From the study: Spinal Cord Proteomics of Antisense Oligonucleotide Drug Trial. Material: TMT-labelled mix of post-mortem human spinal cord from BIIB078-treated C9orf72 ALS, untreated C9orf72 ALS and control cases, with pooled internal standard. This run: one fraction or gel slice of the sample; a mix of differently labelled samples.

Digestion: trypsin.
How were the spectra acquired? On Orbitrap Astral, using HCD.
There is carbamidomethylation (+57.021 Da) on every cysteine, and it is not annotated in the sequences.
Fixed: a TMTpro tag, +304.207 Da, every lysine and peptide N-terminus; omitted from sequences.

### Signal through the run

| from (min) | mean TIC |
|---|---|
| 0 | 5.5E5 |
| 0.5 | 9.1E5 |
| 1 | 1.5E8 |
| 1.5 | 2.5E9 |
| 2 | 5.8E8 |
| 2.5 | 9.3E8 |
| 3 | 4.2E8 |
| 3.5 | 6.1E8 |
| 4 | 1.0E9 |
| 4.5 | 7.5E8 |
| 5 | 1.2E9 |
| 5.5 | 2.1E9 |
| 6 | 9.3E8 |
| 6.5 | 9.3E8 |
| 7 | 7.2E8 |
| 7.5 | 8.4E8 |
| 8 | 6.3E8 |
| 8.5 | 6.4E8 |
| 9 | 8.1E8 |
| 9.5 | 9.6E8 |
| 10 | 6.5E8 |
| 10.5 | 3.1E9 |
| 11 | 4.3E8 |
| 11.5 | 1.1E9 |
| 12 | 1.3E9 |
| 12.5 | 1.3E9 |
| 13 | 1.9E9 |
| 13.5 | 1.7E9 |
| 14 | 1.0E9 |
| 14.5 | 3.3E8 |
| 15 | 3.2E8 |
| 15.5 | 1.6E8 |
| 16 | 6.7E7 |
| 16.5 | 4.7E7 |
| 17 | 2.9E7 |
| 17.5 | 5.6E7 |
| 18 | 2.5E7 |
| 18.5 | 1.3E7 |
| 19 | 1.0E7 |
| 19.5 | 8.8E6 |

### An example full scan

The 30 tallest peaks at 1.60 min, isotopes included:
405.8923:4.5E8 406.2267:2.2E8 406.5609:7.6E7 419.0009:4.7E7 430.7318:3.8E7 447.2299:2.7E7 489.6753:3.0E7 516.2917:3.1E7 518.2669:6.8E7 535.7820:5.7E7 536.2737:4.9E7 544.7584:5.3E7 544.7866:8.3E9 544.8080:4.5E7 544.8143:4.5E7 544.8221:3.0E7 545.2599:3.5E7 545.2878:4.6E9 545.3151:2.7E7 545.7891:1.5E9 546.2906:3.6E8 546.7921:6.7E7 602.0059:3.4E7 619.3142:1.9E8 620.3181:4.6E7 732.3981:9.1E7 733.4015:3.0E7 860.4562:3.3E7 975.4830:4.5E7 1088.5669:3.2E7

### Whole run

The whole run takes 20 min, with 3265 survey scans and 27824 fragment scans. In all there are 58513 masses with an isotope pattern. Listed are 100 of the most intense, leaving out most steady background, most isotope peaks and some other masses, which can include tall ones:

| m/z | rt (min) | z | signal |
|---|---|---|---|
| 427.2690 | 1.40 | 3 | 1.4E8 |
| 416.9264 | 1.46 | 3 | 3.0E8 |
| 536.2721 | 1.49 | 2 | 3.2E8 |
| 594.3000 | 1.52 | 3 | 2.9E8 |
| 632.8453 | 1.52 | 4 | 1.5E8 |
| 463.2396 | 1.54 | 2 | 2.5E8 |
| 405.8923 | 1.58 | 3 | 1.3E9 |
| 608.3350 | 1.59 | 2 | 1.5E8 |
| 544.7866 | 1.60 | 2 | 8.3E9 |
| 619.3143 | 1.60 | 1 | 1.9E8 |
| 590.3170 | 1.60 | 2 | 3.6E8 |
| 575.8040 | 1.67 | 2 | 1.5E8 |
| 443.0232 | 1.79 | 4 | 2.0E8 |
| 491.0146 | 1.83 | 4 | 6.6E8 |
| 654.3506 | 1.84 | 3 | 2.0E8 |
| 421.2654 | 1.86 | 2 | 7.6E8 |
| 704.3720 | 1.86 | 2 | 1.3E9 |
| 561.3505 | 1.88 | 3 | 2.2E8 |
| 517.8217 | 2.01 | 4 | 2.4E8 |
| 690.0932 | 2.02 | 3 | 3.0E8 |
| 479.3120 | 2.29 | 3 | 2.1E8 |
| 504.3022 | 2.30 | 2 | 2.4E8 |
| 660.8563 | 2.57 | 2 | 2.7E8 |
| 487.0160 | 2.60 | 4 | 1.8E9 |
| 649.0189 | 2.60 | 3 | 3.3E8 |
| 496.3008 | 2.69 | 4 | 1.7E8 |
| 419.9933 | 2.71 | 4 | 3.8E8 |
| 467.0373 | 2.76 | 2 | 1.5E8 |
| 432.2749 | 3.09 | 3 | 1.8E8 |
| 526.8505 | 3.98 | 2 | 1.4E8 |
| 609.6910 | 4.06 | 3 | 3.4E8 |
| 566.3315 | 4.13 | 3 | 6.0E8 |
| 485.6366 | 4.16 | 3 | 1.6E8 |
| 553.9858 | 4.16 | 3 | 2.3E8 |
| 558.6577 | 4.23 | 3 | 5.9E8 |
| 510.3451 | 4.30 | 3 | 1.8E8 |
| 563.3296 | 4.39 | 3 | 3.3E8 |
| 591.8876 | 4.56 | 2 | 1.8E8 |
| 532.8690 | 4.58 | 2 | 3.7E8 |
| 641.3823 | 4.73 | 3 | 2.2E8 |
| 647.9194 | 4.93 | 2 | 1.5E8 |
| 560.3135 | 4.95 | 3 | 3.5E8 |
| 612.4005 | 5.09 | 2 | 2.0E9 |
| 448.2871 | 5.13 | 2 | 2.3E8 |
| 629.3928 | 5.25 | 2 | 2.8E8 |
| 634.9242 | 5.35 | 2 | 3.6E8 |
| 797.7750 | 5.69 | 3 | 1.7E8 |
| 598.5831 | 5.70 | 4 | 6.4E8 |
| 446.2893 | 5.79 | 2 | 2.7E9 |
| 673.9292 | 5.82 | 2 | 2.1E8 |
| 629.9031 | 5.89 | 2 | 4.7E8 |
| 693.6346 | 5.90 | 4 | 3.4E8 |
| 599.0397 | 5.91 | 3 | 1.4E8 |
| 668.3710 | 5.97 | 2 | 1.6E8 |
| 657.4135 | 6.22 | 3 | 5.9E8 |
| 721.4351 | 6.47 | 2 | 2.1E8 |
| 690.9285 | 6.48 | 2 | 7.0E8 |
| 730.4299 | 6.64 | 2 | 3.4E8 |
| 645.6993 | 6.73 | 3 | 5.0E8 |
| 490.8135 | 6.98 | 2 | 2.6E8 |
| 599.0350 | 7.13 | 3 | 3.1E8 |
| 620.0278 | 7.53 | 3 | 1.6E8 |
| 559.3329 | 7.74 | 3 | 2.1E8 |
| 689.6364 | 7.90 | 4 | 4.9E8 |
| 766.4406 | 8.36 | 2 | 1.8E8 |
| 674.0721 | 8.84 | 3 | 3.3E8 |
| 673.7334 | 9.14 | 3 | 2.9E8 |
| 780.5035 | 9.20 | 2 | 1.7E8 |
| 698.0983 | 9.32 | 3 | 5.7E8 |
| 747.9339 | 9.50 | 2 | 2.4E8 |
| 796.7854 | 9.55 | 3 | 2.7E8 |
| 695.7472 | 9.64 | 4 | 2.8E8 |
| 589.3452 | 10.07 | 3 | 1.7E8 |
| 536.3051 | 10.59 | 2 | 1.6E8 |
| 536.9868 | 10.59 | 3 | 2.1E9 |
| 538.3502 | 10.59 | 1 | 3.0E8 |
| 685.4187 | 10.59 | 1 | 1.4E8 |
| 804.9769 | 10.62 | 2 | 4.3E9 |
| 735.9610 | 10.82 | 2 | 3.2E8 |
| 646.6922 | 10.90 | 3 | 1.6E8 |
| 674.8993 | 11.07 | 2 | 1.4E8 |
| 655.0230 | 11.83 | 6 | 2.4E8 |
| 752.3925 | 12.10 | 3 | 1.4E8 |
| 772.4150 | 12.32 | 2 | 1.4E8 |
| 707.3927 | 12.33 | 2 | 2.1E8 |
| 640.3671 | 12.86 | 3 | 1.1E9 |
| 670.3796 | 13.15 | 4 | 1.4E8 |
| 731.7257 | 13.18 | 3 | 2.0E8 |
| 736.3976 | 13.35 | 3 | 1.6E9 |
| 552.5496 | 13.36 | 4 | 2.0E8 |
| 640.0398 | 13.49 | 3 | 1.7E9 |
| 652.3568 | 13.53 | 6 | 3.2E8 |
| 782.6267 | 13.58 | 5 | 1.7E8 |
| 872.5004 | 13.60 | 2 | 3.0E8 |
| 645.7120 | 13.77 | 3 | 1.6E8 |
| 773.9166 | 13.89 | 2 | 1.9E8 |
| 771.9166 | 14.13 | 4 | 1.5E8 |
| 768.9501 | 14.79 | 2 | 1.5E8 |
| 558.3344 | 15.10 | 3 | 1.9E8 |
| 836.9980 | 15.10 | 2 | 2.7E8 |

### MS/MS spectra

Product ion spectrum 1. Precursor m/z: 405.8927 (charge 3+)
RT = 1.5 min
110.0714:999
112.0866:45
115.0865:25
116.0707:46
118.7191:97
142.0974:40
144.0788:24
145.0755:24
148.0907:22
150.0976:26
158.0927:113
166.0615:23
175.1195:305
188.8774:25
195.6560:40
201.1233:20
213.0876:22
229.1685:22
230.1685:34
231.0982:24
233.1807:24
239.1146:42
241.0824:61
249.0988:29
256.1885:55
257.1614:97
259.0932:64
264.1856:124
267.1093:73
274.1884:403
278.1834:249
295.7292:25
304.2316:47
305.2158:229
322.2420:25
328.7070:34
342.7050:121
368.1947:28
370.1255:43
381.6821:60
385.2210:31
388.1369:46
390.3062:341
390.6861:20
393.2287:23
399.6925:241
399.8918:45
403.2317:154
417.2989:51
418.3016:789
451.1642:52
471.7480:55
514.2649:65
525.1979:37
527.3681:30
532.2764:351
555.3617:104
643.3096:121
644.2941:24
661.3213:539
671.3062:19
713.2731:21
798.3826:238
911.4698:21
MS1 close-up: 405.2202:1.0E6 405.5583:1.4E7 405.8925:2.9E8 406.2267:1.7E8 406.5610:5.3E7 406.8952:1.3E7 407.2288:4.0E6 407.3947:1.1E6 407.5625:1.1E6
Ions assigned: {"y1": 175.1195, "y2": 274.1884, "y3": 403.2317, "y4": 532.2764, "y5": 661.3213, "y6": 798.3826, "y6^2+": 399.6925, "b1": 418.3016, "b2": 555.3617, "b2^2+": 278.1834, "b3^2+": 342.7050, "b5^2+": 471.7480, "y1-NH3": 158.0927, "y2-NH3": 257.1614, "y3-H2O": 385.2210, "y4-H2O": 514.2649, "y5-H2O": 643.3096, "y5-NH3": 644.2941, "y6-H2O^2+": 390.6861, "a1": 390.3062, "a2": 527.3681, "p-H2O^3+": 399.8918, "internal-EE-CO": 231.0982, "internal-HE-CO": 239.1146, "internal-EE-H2O": 241.0824, "internal-HE-H2O": 249.0988, "internal-EE": 259.0932, "internal-HE": 267.1093, "internal-EEE-H2O": 370.1255, "internal-EEE": 388.1369, "internal-HEEE": 525.1979, "imm(H)": 110.0714, "imm(R-NH3)": 112.0866, "intact tag": 305.2158}
Leading candidate: IHEEEVR (98%)
Source protein: Glial fibrillary acidic protein (GFAP, P14136)

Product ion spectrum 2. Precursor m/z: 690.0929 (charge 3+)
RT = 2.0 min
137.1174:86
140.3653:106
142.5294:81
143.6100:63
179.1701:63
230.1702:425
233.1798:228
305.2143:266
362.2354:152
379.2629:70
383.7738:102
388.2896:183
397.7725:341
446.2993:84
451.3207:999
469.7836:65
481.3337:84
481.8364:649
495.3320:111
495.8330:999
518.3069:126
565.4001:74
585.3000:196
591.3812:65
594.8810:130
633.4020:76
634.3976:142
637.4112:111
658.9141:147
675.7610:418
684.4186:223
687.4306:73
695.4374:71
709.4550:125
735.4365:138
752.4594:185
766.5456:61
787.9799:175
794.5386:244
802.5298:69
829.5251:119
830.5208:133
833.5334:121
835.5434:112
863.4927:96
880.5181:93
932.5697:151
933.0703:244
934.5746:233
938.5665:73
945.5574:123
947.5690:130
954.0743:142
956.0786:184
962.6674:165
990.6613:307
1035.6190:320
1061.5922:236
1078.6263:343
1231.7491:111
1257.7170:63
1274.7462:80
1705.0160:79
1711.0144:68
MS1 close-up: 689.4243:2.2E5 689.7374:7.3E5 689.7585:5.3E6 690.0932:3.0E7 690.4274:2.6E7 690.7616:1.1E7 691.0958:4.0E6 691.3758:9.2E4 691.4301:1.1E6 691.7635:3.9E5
Ions assigned: {"y1": 451.3207, "y3": 695.4374, "y4": 752.4594, "y5": 880.5181, "y7": 1078.6263, "y9": 1274.7462, "b1": 362.2354, "b2": 794.5386, "b2^2+": 397.7725, "b3^2+": 446.2993, "b4": 990.6613, "b4^2+": 495.8330, "b6^2+": 594.8810, "b7^2+": 658.9141, "b8^2+": 687.4306, "y2-NH3": 591.3812, "y4-NH3": 735.4365, "y5-NH3": 863.4927, "y7-NH3": 1061.5922, "y9-NH3": 1257.7170, "a2": 766.5456, "a4": 962.6674, "p-NH3^3+": 684.4186, "intact tag": 305.2143}
Leading candidate: GKPVPTQGSR[+0.9840]K (90%)
Source protein: 2',3'-cyclic-nucleotide 3'-phosphodiesterase (CNP, P09543)

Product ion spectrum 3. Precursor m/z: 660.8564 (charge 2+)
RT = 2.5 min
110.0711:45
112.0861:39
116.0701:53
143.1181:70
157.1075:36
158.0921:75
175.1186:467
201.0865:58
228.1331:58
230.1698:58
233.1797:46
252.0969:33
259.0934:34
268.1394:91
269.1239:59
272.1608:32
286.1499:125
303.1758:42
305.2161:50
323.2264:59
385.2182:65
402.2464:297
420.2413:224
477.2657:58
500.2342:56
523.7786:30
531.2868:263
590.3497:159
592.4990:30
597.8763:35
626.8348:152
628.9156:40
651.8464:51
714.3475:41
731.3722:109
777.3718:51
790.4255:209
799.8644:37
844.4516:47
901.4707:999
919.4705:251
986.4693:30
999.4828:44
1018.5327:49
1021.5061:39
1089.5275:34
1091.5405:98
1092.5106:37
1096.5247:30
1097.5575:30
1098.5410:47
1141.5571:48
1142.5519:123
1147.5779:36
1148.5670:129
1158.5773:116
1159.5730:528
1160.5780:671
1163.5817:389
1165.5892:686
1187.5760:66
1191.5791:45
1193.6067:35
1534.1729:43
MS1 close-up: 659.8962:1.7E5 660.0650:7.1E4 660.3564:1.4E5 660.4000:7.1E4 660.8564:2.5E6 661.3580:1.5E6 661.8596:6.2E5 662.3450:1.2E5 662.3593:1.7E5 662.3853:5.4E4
Ions assigned: {"y1": 175.1186, "y2": 303.1758, "y3": 402.2464, "y4": 531.2868, "y6": 731.3722, "y7": 844.4516, "y8": 901.4707, "b1": 420.2413, "b2": 477.2657, "b3": 590.3497, "b5": 790.4255, "b6": 919.4705, "b7": 1018.5327, "y1-H2O": 157.1075, "y1-NH3": 158.0921, "y2-NH3": 286.1499, "y3-NH3": 385.2182, "y6-NH3": 714.3475, "p-H2O^2+": 651.8464, "internal-AE": 201.0865, "internal-VQ": 228.1331, "internal-EE": 259.0934, "imm(R-NH3)": 112.0861, "intact tag": 305.2161}
Leading candidate: DGLAEEVQR (99%)
Source protein: Alpha-internexin (INA, Q16352)

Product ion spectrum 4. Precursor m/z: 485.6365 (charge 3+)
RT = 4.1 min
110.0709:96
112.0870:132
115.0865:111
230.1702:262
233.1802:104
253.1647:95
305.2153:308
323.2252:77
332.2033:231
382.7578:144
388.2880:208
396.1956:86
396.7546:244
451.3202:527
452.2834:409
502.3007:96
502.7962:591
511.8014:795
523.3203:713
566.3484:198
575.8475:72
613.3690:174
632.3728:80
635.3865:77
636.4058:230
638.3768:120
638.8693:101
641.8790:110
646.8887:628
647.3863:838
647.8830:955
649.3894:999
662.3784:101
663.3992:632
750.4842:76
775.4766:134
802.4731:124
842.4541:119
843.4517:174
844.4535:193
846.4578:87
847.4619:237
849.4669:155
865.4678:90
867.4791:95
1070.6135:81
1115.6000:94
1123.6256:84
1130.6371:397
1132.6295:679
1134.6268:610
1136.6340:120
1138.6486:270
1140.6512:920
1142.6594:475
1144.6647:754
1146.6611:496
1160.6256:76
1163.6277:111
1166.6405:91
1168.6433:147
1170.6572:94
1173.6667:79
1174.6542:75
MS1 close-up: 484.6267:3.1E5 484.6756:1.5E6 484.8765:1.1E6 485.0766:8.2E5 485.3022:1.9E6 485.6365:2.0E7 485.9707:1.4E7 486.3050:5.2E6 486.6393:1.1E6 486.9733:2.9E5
Ions assigned: {"y1": 451.3202, "y2": 566.3484, "y3": 663.3992, "y3^2+": 332.2033, "b1": 452.2834, "b2": 523.3203, "b3": 636.4058, "b4^2+": 396.7546, "b6^2+": 502.7962, "y4-NH3": 802.4731, "b4-NH3": 775.4766, "imm(R-NH3)": 112.0870, "intact tag": 305.2153}
Leading candidate: FAIRPDK (99%)
Source protein: NADH-cytochrome b5 reductase 3 (CYB5R3, P00387)

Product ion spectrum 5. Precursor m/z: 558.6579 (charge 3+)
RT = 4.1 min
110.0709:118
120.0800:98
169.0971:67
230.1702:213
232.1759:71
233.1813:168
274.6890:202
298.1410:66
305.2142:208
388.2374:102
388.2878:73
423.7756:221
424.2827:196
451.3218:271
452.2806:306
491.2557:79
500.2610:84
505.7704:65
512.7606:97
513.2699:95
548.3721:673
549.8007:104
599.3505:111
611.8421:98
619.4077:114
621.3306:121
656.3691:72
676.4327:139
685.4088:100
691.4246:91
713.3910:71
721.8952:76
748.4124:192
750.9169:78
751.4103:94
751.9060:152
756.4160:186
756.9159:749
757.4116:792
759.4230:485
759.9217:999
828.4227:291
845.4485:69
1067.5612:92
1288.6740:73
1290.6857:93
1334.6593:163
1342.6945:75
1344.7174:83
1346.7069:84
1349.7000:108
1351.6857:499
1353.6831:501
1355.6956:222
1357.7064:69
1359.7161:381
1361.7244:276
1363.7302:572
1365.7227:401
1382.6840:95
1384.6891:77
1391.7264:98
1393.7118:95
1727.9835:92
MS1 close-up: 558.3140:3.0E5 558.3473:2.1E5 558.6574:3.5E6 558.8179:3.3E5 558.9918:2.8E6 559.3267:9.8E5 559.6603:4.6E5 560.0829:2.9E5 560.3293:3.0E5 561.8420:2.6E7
Ions assigned: {"y1": 451.3218, "y2": 548.3721, "y2^2+": 274.6890, "y3": 619.4077, "y4": 676.4327, "y5^2+": 423.7756, "y9^2+": 611.8421, "b1": 452.2806, "b2": 599.3505, "b3": 656.3691, "b4": 713.3910, "b5": 828.4227, "b6-NH3^2+": 491.2557, "a1": 424.2827, "imm(F)": 120.0800, "intact tag": 305.2142}
Leading candidate: FFGGDR[+14.0157]GAPK (90%)
Source protein: Myelin basic protein (MBP, P02686)

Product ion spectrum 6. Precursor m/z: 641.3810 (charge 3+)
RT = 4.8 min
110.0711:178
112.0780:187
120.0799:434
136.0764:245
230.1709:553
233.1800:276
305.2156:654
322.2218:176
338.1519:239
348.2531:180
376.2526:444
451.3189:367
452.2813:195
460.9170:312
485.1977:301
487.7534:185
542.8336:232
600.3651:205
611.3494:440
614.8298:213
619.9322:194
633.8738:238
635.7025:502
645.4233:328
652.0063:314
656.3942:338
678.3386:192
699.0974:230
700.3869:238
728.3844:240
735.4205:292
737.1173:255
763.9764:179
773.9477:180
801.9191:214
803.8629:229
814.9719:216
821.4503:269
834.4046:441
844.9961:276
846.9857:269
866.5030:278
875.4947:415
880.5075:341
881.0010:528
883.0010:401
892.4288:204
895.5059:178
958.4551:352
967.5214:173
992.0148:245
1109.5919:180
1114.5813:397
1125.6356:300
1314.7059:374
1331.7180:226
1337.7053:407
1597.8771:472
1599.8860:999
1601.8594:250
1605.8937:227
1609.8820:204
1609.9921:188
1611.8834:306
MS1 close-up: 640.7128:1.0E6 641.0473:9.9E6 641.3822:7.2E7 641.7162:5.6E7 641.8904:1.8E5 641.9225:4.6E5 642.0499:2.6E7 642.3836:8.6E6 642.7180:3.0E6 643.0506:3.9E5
Ions assigned: {"y1": 451.3189, "y2": 611.3494, "y5": 967.5214, "y6": 1114.5813, "y7^2+": 773.9477, "b1": 376.2526, "b4^2+": 542.8336, "b6^2+": 656.3942, "y4-NH3": 821.4503, "a1": 348.2531, "p-NH3^3+": 635.7025, "imm(F)": 120.0799, "intact tag": 305.2156}
Leading candidate: AKFENLCK (99%)
Source protein: Heat shock protein HSP 90-beta (HSP90AB1, P08238) (or a close relative)

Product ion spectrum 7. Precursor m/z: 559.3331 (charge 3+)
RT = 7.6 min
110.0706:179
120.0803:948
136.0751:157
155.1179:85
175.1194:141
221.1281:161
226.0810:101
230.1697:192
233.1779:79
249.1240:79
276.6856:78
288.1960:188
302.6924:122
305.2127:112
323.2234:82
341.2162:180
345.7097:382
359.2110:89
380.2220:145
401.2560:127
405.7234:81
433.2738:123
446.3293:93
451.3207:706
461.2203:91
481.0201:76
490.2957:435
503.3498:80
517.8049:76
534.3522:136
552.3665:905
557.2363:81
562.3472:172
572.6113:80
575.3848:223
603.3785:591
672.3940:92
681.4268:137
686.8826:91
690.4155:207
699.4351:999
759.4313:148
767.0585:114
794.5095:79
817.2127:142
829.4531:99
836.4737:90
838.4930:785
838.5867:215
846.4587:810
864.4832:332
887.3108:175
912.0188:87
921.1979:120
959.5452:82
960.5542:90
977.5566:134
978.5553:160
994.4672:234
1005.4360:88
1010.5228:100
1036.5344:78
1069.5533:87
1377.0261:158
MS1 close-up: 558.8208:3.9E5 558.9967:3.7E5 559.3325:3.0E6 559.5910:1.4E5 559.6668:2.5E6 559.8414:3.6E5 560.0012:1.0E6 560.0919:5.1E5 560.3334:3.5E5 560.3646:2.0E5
Ions assigned: {"y1": 451.3207, "y2": 552.3665, "y2^2+": 276.6856, "y3": 699.4351, "b1": 433.2738, "b2": 490.2957, "b3": 603.3785, "b4": 690.4155, "b6": 864.4832, "b7": 977.5566, "y2-H2O": 534.3522, "y3-H2O": 681.4268, "y3-H2O^2+": 341.2162, "y4-H2O": 794.5095, "b4-H2O": 672.3940, "b5-H2O": 759.4313, "b6-H2O": 846.4587, "b7-H2O": 959.5452, "a3": 575.3848, "p^2+": 838.4930, "internal-FT-CO": 221.1281, "internal-FT": 249.1240, "imm(F)": 120.0803, "intact tag": 305.2127, "b7-H2O isotope": 960.5542, "b7 isotope": 978.5553}
Leading candidate: QGLSSSIFTK (99%)
Source protein: Alpha-aminoadipic semialdehyde dehydrogenase (ALDH7A1, P49419)

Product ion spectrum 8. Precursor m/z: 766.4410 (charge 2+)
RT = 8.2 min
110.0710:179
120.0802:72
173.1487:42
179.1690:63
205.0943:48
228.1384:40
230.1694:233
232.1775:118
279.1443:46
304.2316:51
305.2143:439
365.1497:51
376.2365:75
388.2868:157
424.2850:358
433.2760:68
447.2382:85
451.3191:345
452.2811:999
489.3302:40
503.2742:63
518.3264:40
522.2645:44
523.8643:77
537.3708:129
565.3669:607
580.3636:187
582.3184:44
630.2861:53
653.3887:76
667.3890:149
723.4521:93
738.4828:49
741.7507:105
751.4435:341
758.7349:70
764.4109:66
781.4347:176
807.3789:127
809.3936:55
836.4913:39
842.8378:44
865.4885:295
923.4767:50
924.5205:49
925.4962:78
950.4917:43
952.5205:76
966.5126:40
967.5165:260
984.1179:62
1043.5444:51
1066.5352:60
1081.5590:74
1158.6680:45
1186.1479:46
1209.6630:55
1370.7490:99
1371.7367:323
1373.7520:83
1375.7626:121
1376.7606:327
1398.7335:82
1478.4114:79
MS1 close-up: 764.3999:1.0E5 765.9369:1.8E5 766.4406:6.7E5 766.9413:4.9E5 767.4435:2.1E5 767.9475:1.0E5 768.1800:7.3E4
Ions assigned: {"y1": 451.3191, "y2": 580.3636, "y3": 667.3890, "y4": 781.4347, "y5": 967.5165, "b1": 452.2811, "b2": 565.3669, "b3": 751.4435, "b4": 865.4885, "b5": 952.5205, "b6": 1081.5590, "y4-NH3": 764.4109, "y5-NH3": 950.4917, "a1": 424.2850, "a2": 537.3708, "a3": 723.4521, "a5": 924.5205, "imm(F)": 120.0802, "intact tag": 305.2143}
Leading candidate: FIWNSEK (99%)
Source protein: Sodium/potassium-transporting ATPase subunit beta-1 (ATP1B1, P05026)

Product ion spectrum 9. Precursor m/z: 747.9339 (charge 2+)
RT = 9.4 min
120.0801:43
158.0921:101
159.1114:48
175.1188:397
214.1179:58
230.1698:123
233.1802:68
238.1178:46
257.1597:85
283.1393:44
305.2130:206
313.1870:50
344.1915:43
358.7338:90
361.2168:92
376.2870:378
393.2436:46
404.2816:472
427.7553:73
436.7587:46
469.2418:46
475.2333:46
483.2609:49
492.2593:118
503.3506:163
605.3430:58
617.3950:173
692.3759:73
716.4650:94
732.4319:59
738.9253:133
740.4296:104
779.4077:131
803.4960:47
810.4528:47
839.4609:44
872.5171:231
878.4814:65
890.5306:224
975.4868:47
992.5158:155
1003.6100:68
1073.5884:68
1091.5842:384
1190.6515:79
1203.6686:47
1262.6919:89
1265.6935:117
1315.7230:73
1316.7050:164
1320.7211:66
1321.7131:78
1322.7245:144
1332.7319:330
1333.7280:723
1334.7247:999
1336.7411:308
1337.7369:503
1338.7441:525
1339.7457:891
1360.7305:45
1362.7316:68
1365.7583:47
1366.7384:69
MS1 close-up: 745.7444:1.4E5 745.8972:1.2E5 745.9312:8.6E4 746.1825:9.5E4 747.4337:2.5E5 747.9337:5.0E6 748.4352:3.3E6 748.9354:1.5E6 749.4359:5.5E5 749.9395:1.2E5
Ions assigned: {"y1": 175.1188, "y3": 361.2168, "y4": 492.2593, "y5": 605.3430, "y6": 692.3759, "y7": 779.4077, "y8": 878.4814, "y9": 992.5158, "y10": 1091.5842, "b1": 404.2816, "b2": 503.3506, "b3": 617.3950, "b4": 716.4650, "b5": 803.4960, "b6": 890.5306, "b7": 1003.6100, "y1-NH3": 158.0921, "y2-NH3": 257.1597, "y3-NH3": 344.1915, "y4-NH3": 475.2333, "y9-NH3": 975.4868, "y10-H2O": 1073.5884, "b6-H2O": 872.5171, "b9-H2O": 1203.6686, "a1": 376.2870, "p-H2O^2+": 738.9253, "internal-VNV": 313.1870, "intact tag": 305.2130}
Leading candidate: VVNVSSIMSVR (99%)
Source protein: Carbonyl reductase [NADPH] 1 (CBR1, P16152)

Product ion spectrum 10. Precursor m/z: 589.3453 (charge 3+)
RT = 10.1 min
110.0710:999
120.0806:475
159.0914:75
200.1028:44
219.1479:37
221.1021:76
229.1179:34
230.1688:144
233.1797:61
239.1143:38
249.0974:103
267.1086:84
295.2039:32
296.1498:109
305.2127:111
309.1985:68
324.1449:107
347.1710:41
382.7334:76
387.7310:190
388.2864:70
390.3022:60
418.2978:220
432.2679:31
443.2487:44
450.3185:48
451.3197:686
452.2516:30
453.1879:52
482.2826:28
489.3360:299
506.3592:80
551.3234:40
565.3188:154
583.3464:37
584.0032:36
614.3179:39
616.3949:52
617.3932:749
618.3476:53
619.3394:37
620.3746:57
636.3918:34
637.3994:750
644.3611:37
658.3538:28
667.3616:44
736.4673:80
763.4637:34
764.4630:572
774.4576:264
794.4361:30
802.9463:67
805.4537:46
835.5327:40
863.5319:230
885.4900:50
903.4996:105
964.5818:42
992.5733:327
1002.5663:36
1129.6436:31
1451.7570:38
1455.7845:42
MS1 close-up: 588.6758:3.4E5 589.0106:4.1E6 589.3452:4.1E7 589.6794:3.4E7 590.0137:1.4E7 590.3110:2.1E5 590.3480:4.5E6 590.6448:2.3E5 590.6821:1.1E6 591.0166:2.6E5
Ions assigned: {"y1": 451.3197, "y2": 637.3994, "y3": 774.4576, "y3^2+": 387.7310, "y4": 903.4996, "y4^2+": 452.2516, "y5": 1002.5663, "b1": 418.2978, "b2": 489.3360, "b3": 617.3932, "b4": 764.4630, "b5": 863.5319, "b6": 992.5733, "b7^2+": 565.3188, "b8^2+": 658.3538, "y2-NH3": 620.3746, "y4-H2O": 885.4900, "y4-H2O^2+": 443.2487, "a1": 390.3022, "a4": 736.4673, "a5": 835.5327, "a6": 964.5818, "p-H2O^3+": 583.3464, "internal-AQ": 200.1028, "internal-VE": 229.1179, "internal-EH-CO": 239.1143, "internal-EH-H2O": 249.0974, "internal-EH": 267.1086, "internal-HW-CO": 296.1498, "internal-HW": 324.1449, "internal-AQF": 347.1710, "internal-EHW": 453.1879, "imm(H)": 110.0710, "imm(F)": 120.0806, "imm(W)": 159.0914, "intact tag": 305.2127}
Leading candidate: LAQFVEHWK (99%)
Source protein: Spectrin alpha chain, non-erythrocytic 1 (SPTAN1, Q13813)

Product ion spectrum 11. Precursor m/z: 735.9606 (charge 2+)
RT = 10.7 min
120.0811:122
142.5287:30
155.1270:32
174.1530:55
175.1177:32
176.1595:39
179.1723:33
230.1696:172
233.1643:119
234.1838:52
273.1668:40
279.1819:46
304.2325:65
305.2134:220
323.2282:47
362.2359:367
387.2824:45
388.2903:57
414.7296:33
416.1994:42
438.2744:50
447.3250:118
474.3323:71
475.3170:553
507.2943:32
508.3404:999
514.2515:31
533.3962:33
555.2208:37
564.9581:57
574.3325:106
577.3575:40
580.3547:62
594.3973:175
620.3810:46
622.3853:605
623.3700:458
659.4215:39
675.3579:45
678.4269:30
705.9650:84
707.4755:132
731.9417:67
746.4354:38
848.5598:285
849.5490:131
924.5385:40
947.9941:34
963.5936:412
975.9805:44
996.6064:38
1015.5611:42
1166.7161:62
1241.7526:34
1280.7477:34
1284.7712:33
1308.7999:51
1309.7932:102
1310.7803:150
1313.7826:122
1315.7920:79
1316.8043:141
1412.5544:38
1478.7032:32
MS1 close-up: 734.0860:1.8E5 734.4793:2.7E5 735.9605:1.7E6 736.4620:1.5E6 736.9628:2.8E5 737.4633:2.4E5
Ions assigned: {"y2": 508.3404, "y3": 623.3700, "y5": 849.5490, "y6": 996.6064, "b1": 362.2359, "b2": 475.3170, "b3": 622.3853, "b5": 848.5598, "b6": 963.5936, "a2": 447.3250, "a3": 594.3973, "imm(F)": 120.0811, "intact tag": 305.2134}
Leading candidate: GLFIIDGK (90%)
Source protein: Peroxiredoxin-2 (PRDX2, P32119)

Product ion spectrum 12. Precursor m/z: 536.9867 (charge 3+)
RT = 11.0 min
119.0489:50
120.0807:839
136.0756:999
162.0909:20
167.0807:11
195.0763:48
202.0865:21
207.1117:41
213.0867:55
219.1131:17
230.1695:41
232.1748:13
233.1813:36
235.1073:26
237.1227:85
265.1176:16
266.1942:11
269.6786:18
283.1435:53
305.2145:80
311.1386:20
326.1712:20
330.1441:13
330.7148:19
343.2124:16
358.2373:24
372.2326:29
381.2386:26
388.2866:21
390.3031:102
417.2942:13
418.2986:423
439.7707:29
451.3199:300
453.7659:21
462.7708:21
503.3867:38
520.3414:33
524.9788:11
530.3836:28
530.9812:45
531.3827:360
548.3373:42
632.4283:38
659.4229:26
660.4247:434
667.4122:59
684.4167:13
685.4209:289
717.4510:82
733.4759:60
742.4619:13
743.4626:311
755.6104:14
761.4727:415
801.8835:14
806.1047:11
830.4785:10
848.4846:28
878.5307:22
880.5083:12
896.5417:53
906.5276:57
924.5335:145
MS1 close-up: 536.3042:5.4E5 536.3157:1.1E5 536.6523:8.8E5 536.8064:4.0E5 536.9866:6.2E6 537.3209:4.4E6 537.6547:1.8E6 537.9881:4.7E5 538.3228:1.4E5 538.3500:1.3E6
Ions assigned: {"y1": 451.3199, "y2^2+": 269.6786, "y3": 685.4209, "y3^2+": 343.2124, "y4": 848.4846, "b1": 418.2986, "b2": 531.3827, "b3": 660.4247, "b4": 761.4727, "b5": 924.5335, "y2-H2O": 520.3414, "y3-H2O": 667.4122, "y4-H2O": 830.4785, "b4-H2O": 743.4626, "b5-H2O": 906.5276, "a1": 390.3031, "a2": 503.3867, "a3": 632.4283, "a4": 733.4759, "a5": 896.5417, "p-H2O^3+": 530.9812, "internal-FS-CO": 207.1117, "internal-FS": 235.1073, "internal-TY-CO": 237.1227, "internal-TY": 265.1176, "internal-YF-CO": 283.1435, "internal-YF": 311.1386, "imm(F)": 120.0807, "imm(Y)": 136.0756, "intact tag": 305.2145}
Leading candidate: LIETYFSK (99%)
Source protein: Myelin proteolipid protein (PLP1, P60201)

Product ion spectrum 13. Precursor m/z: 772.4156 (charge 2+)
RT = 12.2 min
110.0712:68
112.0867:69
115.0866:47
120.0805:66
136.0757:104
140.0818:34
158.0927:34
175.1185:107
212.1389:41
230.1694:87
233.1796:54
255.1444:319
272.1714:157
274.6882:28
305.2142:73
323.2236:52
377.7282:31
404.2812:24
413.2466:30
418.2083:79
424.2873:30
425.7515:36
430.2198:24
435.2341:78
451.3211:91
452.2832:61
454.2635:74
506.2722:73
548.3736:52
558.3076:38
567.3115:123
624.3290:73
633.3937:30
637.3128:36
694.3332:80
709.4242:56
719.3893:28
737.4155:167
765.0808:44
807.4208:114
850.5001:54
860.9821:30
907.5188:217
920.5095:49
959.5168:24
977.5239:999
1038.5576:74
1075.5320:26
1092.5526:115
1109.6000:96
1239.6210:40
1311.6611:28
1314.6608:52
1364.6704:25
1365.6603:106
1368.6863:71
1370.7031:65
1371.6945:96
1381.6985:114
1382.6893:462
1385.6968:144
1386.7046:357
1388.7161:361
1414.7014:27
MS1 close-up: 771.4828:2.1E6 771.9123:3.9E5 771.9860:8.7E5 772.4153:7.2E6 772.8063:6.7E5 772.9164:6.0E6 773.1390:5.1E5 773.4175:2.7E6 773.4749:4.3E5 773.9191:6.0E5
Ions assigned: {"y1": 175.1185, "y2": 272.1714, "y3": 435.2341, "y4": 506.2722, "y5": 637.3128, "y6": 694.3332, "y7": 807.4208, "y8": 920.5095, "y9": 977.5239, "y10": 1092.5526, "b1": 452.2832, "b2": 567.3115, "b3": 624.3290, "b4": 737.4155, "b5": 850.5001, "b6": 907.5188, "b7": 1038.5576, "b8": 1109.6000, "y1-NH3": 158.0927, "y2-NH3": 255.1444, "y3-NH3": 418.2083, "y10-NH3": 1075.5320, "a1": 424.2873, "a4": 709.4242, "imm(R-NH3)": 112.0867, "imm(F)": 120.0805, "imm(Y)": 136.0757, "intact tag": 305.2142}
Leading candidate: FDGILGMAYPR (99%)
Source protein: Cathepsin D (CTSD, P07339)

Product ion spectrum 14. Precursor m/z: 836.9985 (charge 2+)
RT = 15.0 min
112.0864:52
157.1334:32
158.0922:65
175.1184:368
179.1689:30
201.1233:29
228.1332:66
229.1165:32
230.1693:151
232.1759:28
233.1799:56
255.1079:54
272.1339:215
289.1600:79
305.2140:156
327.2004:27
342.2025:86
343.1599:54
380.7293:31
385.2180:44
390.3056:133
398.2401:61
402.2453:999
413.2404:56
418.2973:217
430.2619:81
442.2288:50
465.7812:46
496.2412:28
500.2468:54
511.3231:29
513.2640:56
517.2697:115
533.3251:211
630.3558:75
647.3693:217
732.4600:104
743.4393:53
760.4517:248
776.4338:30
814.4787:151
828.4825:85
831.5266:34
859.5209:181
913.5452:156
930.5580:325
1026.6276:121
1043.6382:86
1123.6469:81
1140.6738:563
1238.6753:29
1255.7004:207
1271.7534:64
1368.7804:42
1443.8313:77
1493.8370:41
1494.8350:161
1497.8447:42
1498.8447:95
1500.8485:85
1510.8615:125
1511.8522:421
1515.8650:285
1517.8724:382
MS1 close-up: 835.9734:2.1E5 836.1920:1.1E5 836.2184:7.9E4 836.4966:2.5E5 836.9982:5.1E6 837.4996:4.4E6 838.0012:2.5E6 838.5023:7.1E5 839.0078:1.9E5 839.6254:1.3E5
Ions assigned: {"y1": 175.1184, "y2": 289.1600, "y3": 402.2453, "y4": 517.2697, "y5": 630.3558, "y6": 743.4393, "y7": 814.4787, "y8": 913.5452, "y9": 1026.6276, "y10": 1140.6738, "y11": 1255.7004, "b1": 418.2973, "b2": 533.3251, "b3": 647.3693, "b4": 760.4517, "b5": 859.5209, "b6": 930.5580, "b7": 1043.6382, "b9": 1271.7534, "y1-NH3": 158.0922, "y2-NH3": 272.1339, "y3-NH3": 385.2180, "y4-NH3": 500.2468, "y10-NH3": 1123.6469, "y11-NH3": 1238.6753, "a1": 390.3056, "a4": 732.4600, "a5": 831.5266, "p-NH3^2+": 828.4825, "internal-LD-CO": 201.1233, "internal-NL": 228.1332, "internal-LD": 229.1165, "internal-NLV": 327.2004, "internal-ILD": 342.2025, "internal-DNL": 343.1599, "internal-NLVA": 398.2401, "internal-AILD": 413.2404, "internal-DNLV": 442.2288, "imm(R-NH3)": 112.0864, "intact tag": 305.2140}
Leading candidate: LDNLVAILDINR (99%)
Source protein: Transketolase (TKT, P29401)

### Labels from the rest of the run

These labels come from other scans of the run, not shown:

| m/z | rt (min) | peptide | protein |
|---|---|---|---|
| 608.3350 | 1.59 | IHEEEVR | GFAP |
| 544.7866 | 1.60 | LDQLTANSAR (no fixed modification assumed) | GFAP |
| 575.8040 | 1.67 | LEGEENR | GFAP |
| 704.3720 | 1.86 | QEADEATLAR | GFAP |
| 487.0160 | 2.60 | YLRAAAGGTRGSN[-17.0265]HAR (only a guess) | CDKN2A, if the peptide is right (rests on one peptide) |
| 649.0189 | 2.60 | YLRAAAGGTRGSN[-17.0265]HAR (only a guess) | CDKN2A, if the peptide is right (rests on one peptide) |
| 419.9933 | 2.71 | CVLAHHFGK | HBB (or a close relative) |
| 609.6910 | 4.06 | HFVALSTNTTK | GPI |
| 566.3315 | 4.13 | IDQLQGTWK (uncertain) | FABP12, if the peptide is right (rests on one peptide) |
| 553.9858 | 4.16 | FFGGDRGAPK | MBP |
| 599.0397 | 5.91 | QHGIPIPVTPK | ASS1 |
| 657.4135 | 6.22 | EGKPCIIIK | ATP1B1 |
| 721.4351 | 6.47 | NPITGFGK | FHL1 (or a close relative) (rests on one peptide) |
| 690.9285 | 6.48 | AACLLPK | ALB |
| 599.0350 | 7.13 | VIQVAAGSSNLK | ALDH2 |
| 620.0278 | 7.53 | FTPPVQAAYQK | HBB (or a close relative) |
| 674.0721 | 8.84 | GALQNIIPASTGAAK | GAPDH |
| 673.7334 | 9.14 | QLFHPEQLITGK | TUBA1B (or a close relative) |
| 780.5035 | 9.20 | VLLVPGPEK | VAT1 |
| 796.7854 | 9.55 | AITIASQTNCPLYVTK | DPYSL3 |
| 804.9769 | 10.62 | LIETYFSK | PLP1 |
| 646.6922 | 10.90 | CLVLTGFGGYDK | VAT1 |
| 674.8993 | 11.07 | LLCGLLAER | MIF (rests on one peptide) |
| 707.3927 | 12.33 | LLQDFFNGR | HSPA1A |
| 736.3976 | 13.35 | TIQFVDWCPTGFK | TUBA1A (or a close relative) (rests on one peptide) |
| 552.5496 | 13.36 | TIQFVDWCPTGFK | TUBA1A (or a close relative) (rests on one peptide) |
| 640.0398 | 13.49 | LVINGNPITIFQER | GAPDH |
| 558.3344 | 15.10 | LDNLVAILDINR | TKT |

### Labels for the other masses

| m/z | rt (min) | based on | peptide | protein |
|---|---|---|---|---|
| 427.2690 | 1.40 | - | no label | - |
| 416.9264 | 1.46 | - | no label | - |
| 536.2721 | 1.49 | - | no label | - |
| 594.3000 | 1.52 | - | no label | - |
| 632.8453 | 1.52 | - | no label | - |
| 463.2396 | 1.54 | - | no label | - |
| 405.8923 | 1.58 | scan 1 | IHEEEVR | GFAP |
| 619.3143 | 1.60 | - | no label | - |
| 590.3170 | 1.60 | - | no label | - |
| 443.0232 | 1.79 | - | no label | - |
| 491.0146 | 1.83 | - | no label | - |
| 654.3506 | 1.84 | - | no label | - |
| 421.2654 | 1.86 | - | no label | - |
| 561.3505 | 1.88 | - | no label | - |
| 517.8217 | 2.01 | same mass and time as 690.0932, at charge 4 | GKPVPTQGSR[+0.9840]K | CNP |
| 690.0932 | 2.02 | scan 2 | GKPVPTQGSR[+0.9840]K | CNP |
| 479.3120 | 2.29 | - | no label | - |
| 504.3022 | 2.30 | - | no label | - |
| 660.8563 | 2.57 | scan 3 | DGLAEEVQR | INA |
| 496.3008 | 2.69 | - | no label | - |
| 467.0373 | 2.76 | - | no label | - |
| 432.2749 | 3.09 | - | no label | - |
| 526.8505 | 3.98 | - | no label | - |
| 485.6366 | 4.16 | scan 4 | FAIRPDK | CYB5R3 |
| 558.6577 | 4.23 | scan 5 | FFGGDR[+14.0157]GAPK | MBP |
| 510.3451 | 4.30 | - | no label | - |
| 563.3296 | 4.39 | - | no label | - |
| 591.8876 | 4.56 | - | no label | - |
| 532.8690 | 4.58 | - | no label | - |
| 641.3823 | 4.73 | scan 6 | AKFENLCK | HSP90AB1 (or a close relative) |
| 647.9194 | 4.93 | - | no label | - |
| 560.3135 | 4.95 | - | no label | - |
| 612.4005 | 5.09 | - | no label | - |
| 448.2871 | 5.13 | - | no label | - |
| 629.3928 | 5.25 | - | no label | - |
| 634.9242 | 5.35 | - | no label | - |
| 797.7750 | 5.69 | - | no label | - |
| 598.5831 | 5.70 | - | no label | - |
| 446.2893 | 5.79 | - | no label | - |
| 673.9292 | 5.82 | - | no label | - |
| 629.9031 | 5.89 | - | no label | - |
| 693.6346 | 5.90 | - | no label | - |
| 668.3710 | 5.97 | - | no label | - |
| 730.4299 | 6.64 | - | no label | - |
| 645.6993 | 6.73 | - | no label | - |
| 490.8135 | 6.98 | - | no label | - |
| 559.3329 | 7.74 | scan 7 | QGLSSSIFTK | ALDH7A1 |
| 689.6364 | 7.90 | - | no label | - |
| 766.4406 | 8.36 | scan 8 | FIWNSEK | ATP1B1 |
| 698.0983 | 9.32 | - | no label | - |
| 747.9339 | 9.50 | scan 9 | VVNVSSIMSVR | CBR1 |
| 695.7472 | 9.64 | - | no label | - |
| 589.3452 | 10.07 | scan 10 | LAQFVEHWK | SPTAN1 |
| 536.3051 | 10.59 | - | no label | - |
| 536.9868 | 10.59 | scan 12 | LIETYFSK | PLP1 |
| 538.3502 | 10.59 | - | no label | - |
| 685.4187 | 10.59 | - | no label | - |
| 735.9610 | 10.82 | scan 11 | GLFIIDGK | PRDX2 |
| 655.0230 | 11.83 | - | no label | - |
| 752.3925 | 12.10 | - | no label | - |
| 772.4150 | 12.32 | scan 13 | FDGILGMAYPR | CTSD |
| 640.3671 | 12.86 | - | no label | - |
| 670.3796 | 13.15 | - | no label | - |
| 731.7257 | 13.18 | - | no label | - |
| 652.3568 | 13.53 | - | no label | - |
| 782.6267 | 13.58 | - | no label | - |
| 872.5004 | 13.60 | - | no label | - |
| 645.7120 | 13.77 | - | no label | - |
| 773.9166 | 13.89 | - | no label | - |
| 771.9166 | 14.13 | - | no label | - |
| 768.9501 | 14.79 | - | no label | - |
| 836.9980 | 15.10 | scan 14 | LDNLVAILDINR | TKT |

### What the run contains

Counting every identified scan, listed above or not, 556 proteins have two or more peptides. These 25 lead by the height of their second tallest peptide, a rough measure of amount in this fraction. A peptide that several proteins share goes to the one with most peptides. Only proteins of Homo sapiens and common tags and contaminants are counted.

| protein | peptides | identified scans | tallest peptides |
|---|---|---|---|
| Glial fibrillary acidic protein (GFAP, P14136) | 41 | 71 | 8.3E9 1.3E9 1.3E9 |
| Glyceraldehyde-3-phosphate dehydrogenase (GAPDH, P04406) | 13 | 44 | 1.7E9 3.3E8 7.7E7 |
| Sodium/potassium-transporting ATPase subunit beta-1 (ATP1B1, P05026) | 6 | 8 | 5.9E8 1.8E8 3.3E6 |
| Aldehyde dehydrogenase, mitochondrial (ALDH2, P05091) | 4 | 6 | 3.1E8 1.8E8 1.7E7 |
| Spectrin alpha chain, non-erythrocytic 1 (SPTAN1, Q13813) | 14 | 21 | 1.8E8 1.7E8 3.3E7 |
| Hemoglobin subunit beta (HBB, P68871) | 18 | 29 | 3.8E8 1.6E8 7.0E7 |
| Synaptic vesicle membrane protein VAT-1 homolog (VAT1, Q99536) | 4 | 7 | 1.7E8 1.6E8 1.4E6 |
| Myelin basic protein (MBP, P02686) | 22 | 37 | 5.9E8 1.1E8 3.7E7 |
| Plectin (PLEC, Q15149) | 21 | 25 | 1.4E8 1.0E8 7.0E7 |
| Heat shock protein HSP 90-alpha (HSP90AA1, P07900) | 12 | 17 | 1.3E8 8.9E7 6.1E6 |
| Citrate synthase, mitochondrial (CS, O75390) | 3 | 7 | 1.3E8 7.7E7 1.2E6 |
| Na(+)/H(+) exchange regulatory cofactor NHE-RF1 (NHERF1, O14745) | 5 | 7 | 1.4E8 6.1E7 6.7E5 |
| Phosphatidylethanolamine-binding protein 1 (PEBP1, P30086) | 5 | 9 | 1.3E9 5.8E7 5.0E7 |
| Albumin (ALB, P02768) | 20 | 38 | 7.0E8 4.5E7 4.3E7 |
| Neurofilament medium polypeptide (NEFM, P07197) | 15 | 20 | 1.2E8 3.8E7 1.8E7 |
| Tubulin alpha-1B chain (TUBA1B, P68363) (or a close relative) | 15 | 29 | 2.9E8 3.7E7 2.7E7 |
| Microtubule-associated protein 1B (MAP1B, P46821) | 17 | 25 | 4.1E7 3.7E7 5.8E6 |
| 2',3'-cyclic-nucleotide 3'-phosphodiesterase (CNP, P09543) | 13 | 16 | 3.0E8 3.7E7 1.1E7 |
| Glucose-6-phosphate isomerase (GPI, P06744) | 6 | 11 | 3.4E8 3.5E7 1.7E7 |
| Filamin-C (FLNC, Q14315) | 13 | 19 | 1.1E8 3.2E7 1.3E7 |
| Transketolase (TKT, P29401) | 5 | 13 | 2.7E8 3.1E7 2.3E6 |
| Ribonuclease inhibitor (RNH1, P13489) | 7 | 11 | 2.7E7 2.6E7 1.0E6 |
| Rab GDP dissociation inhibitor beta (GDI2, P50395) | 5 | 6 | 5.0E7 2.6E7 7.3E6 |
| Ankyrin-2 (ANK2, Q01484) | 5 | 7 | 3.5E7 2.4E7 1.1E6 |
| Myelin proteolipid protein (PLP1, P60201) | 12 | 42 | 4.3E9 2.3E7 2.2E7 |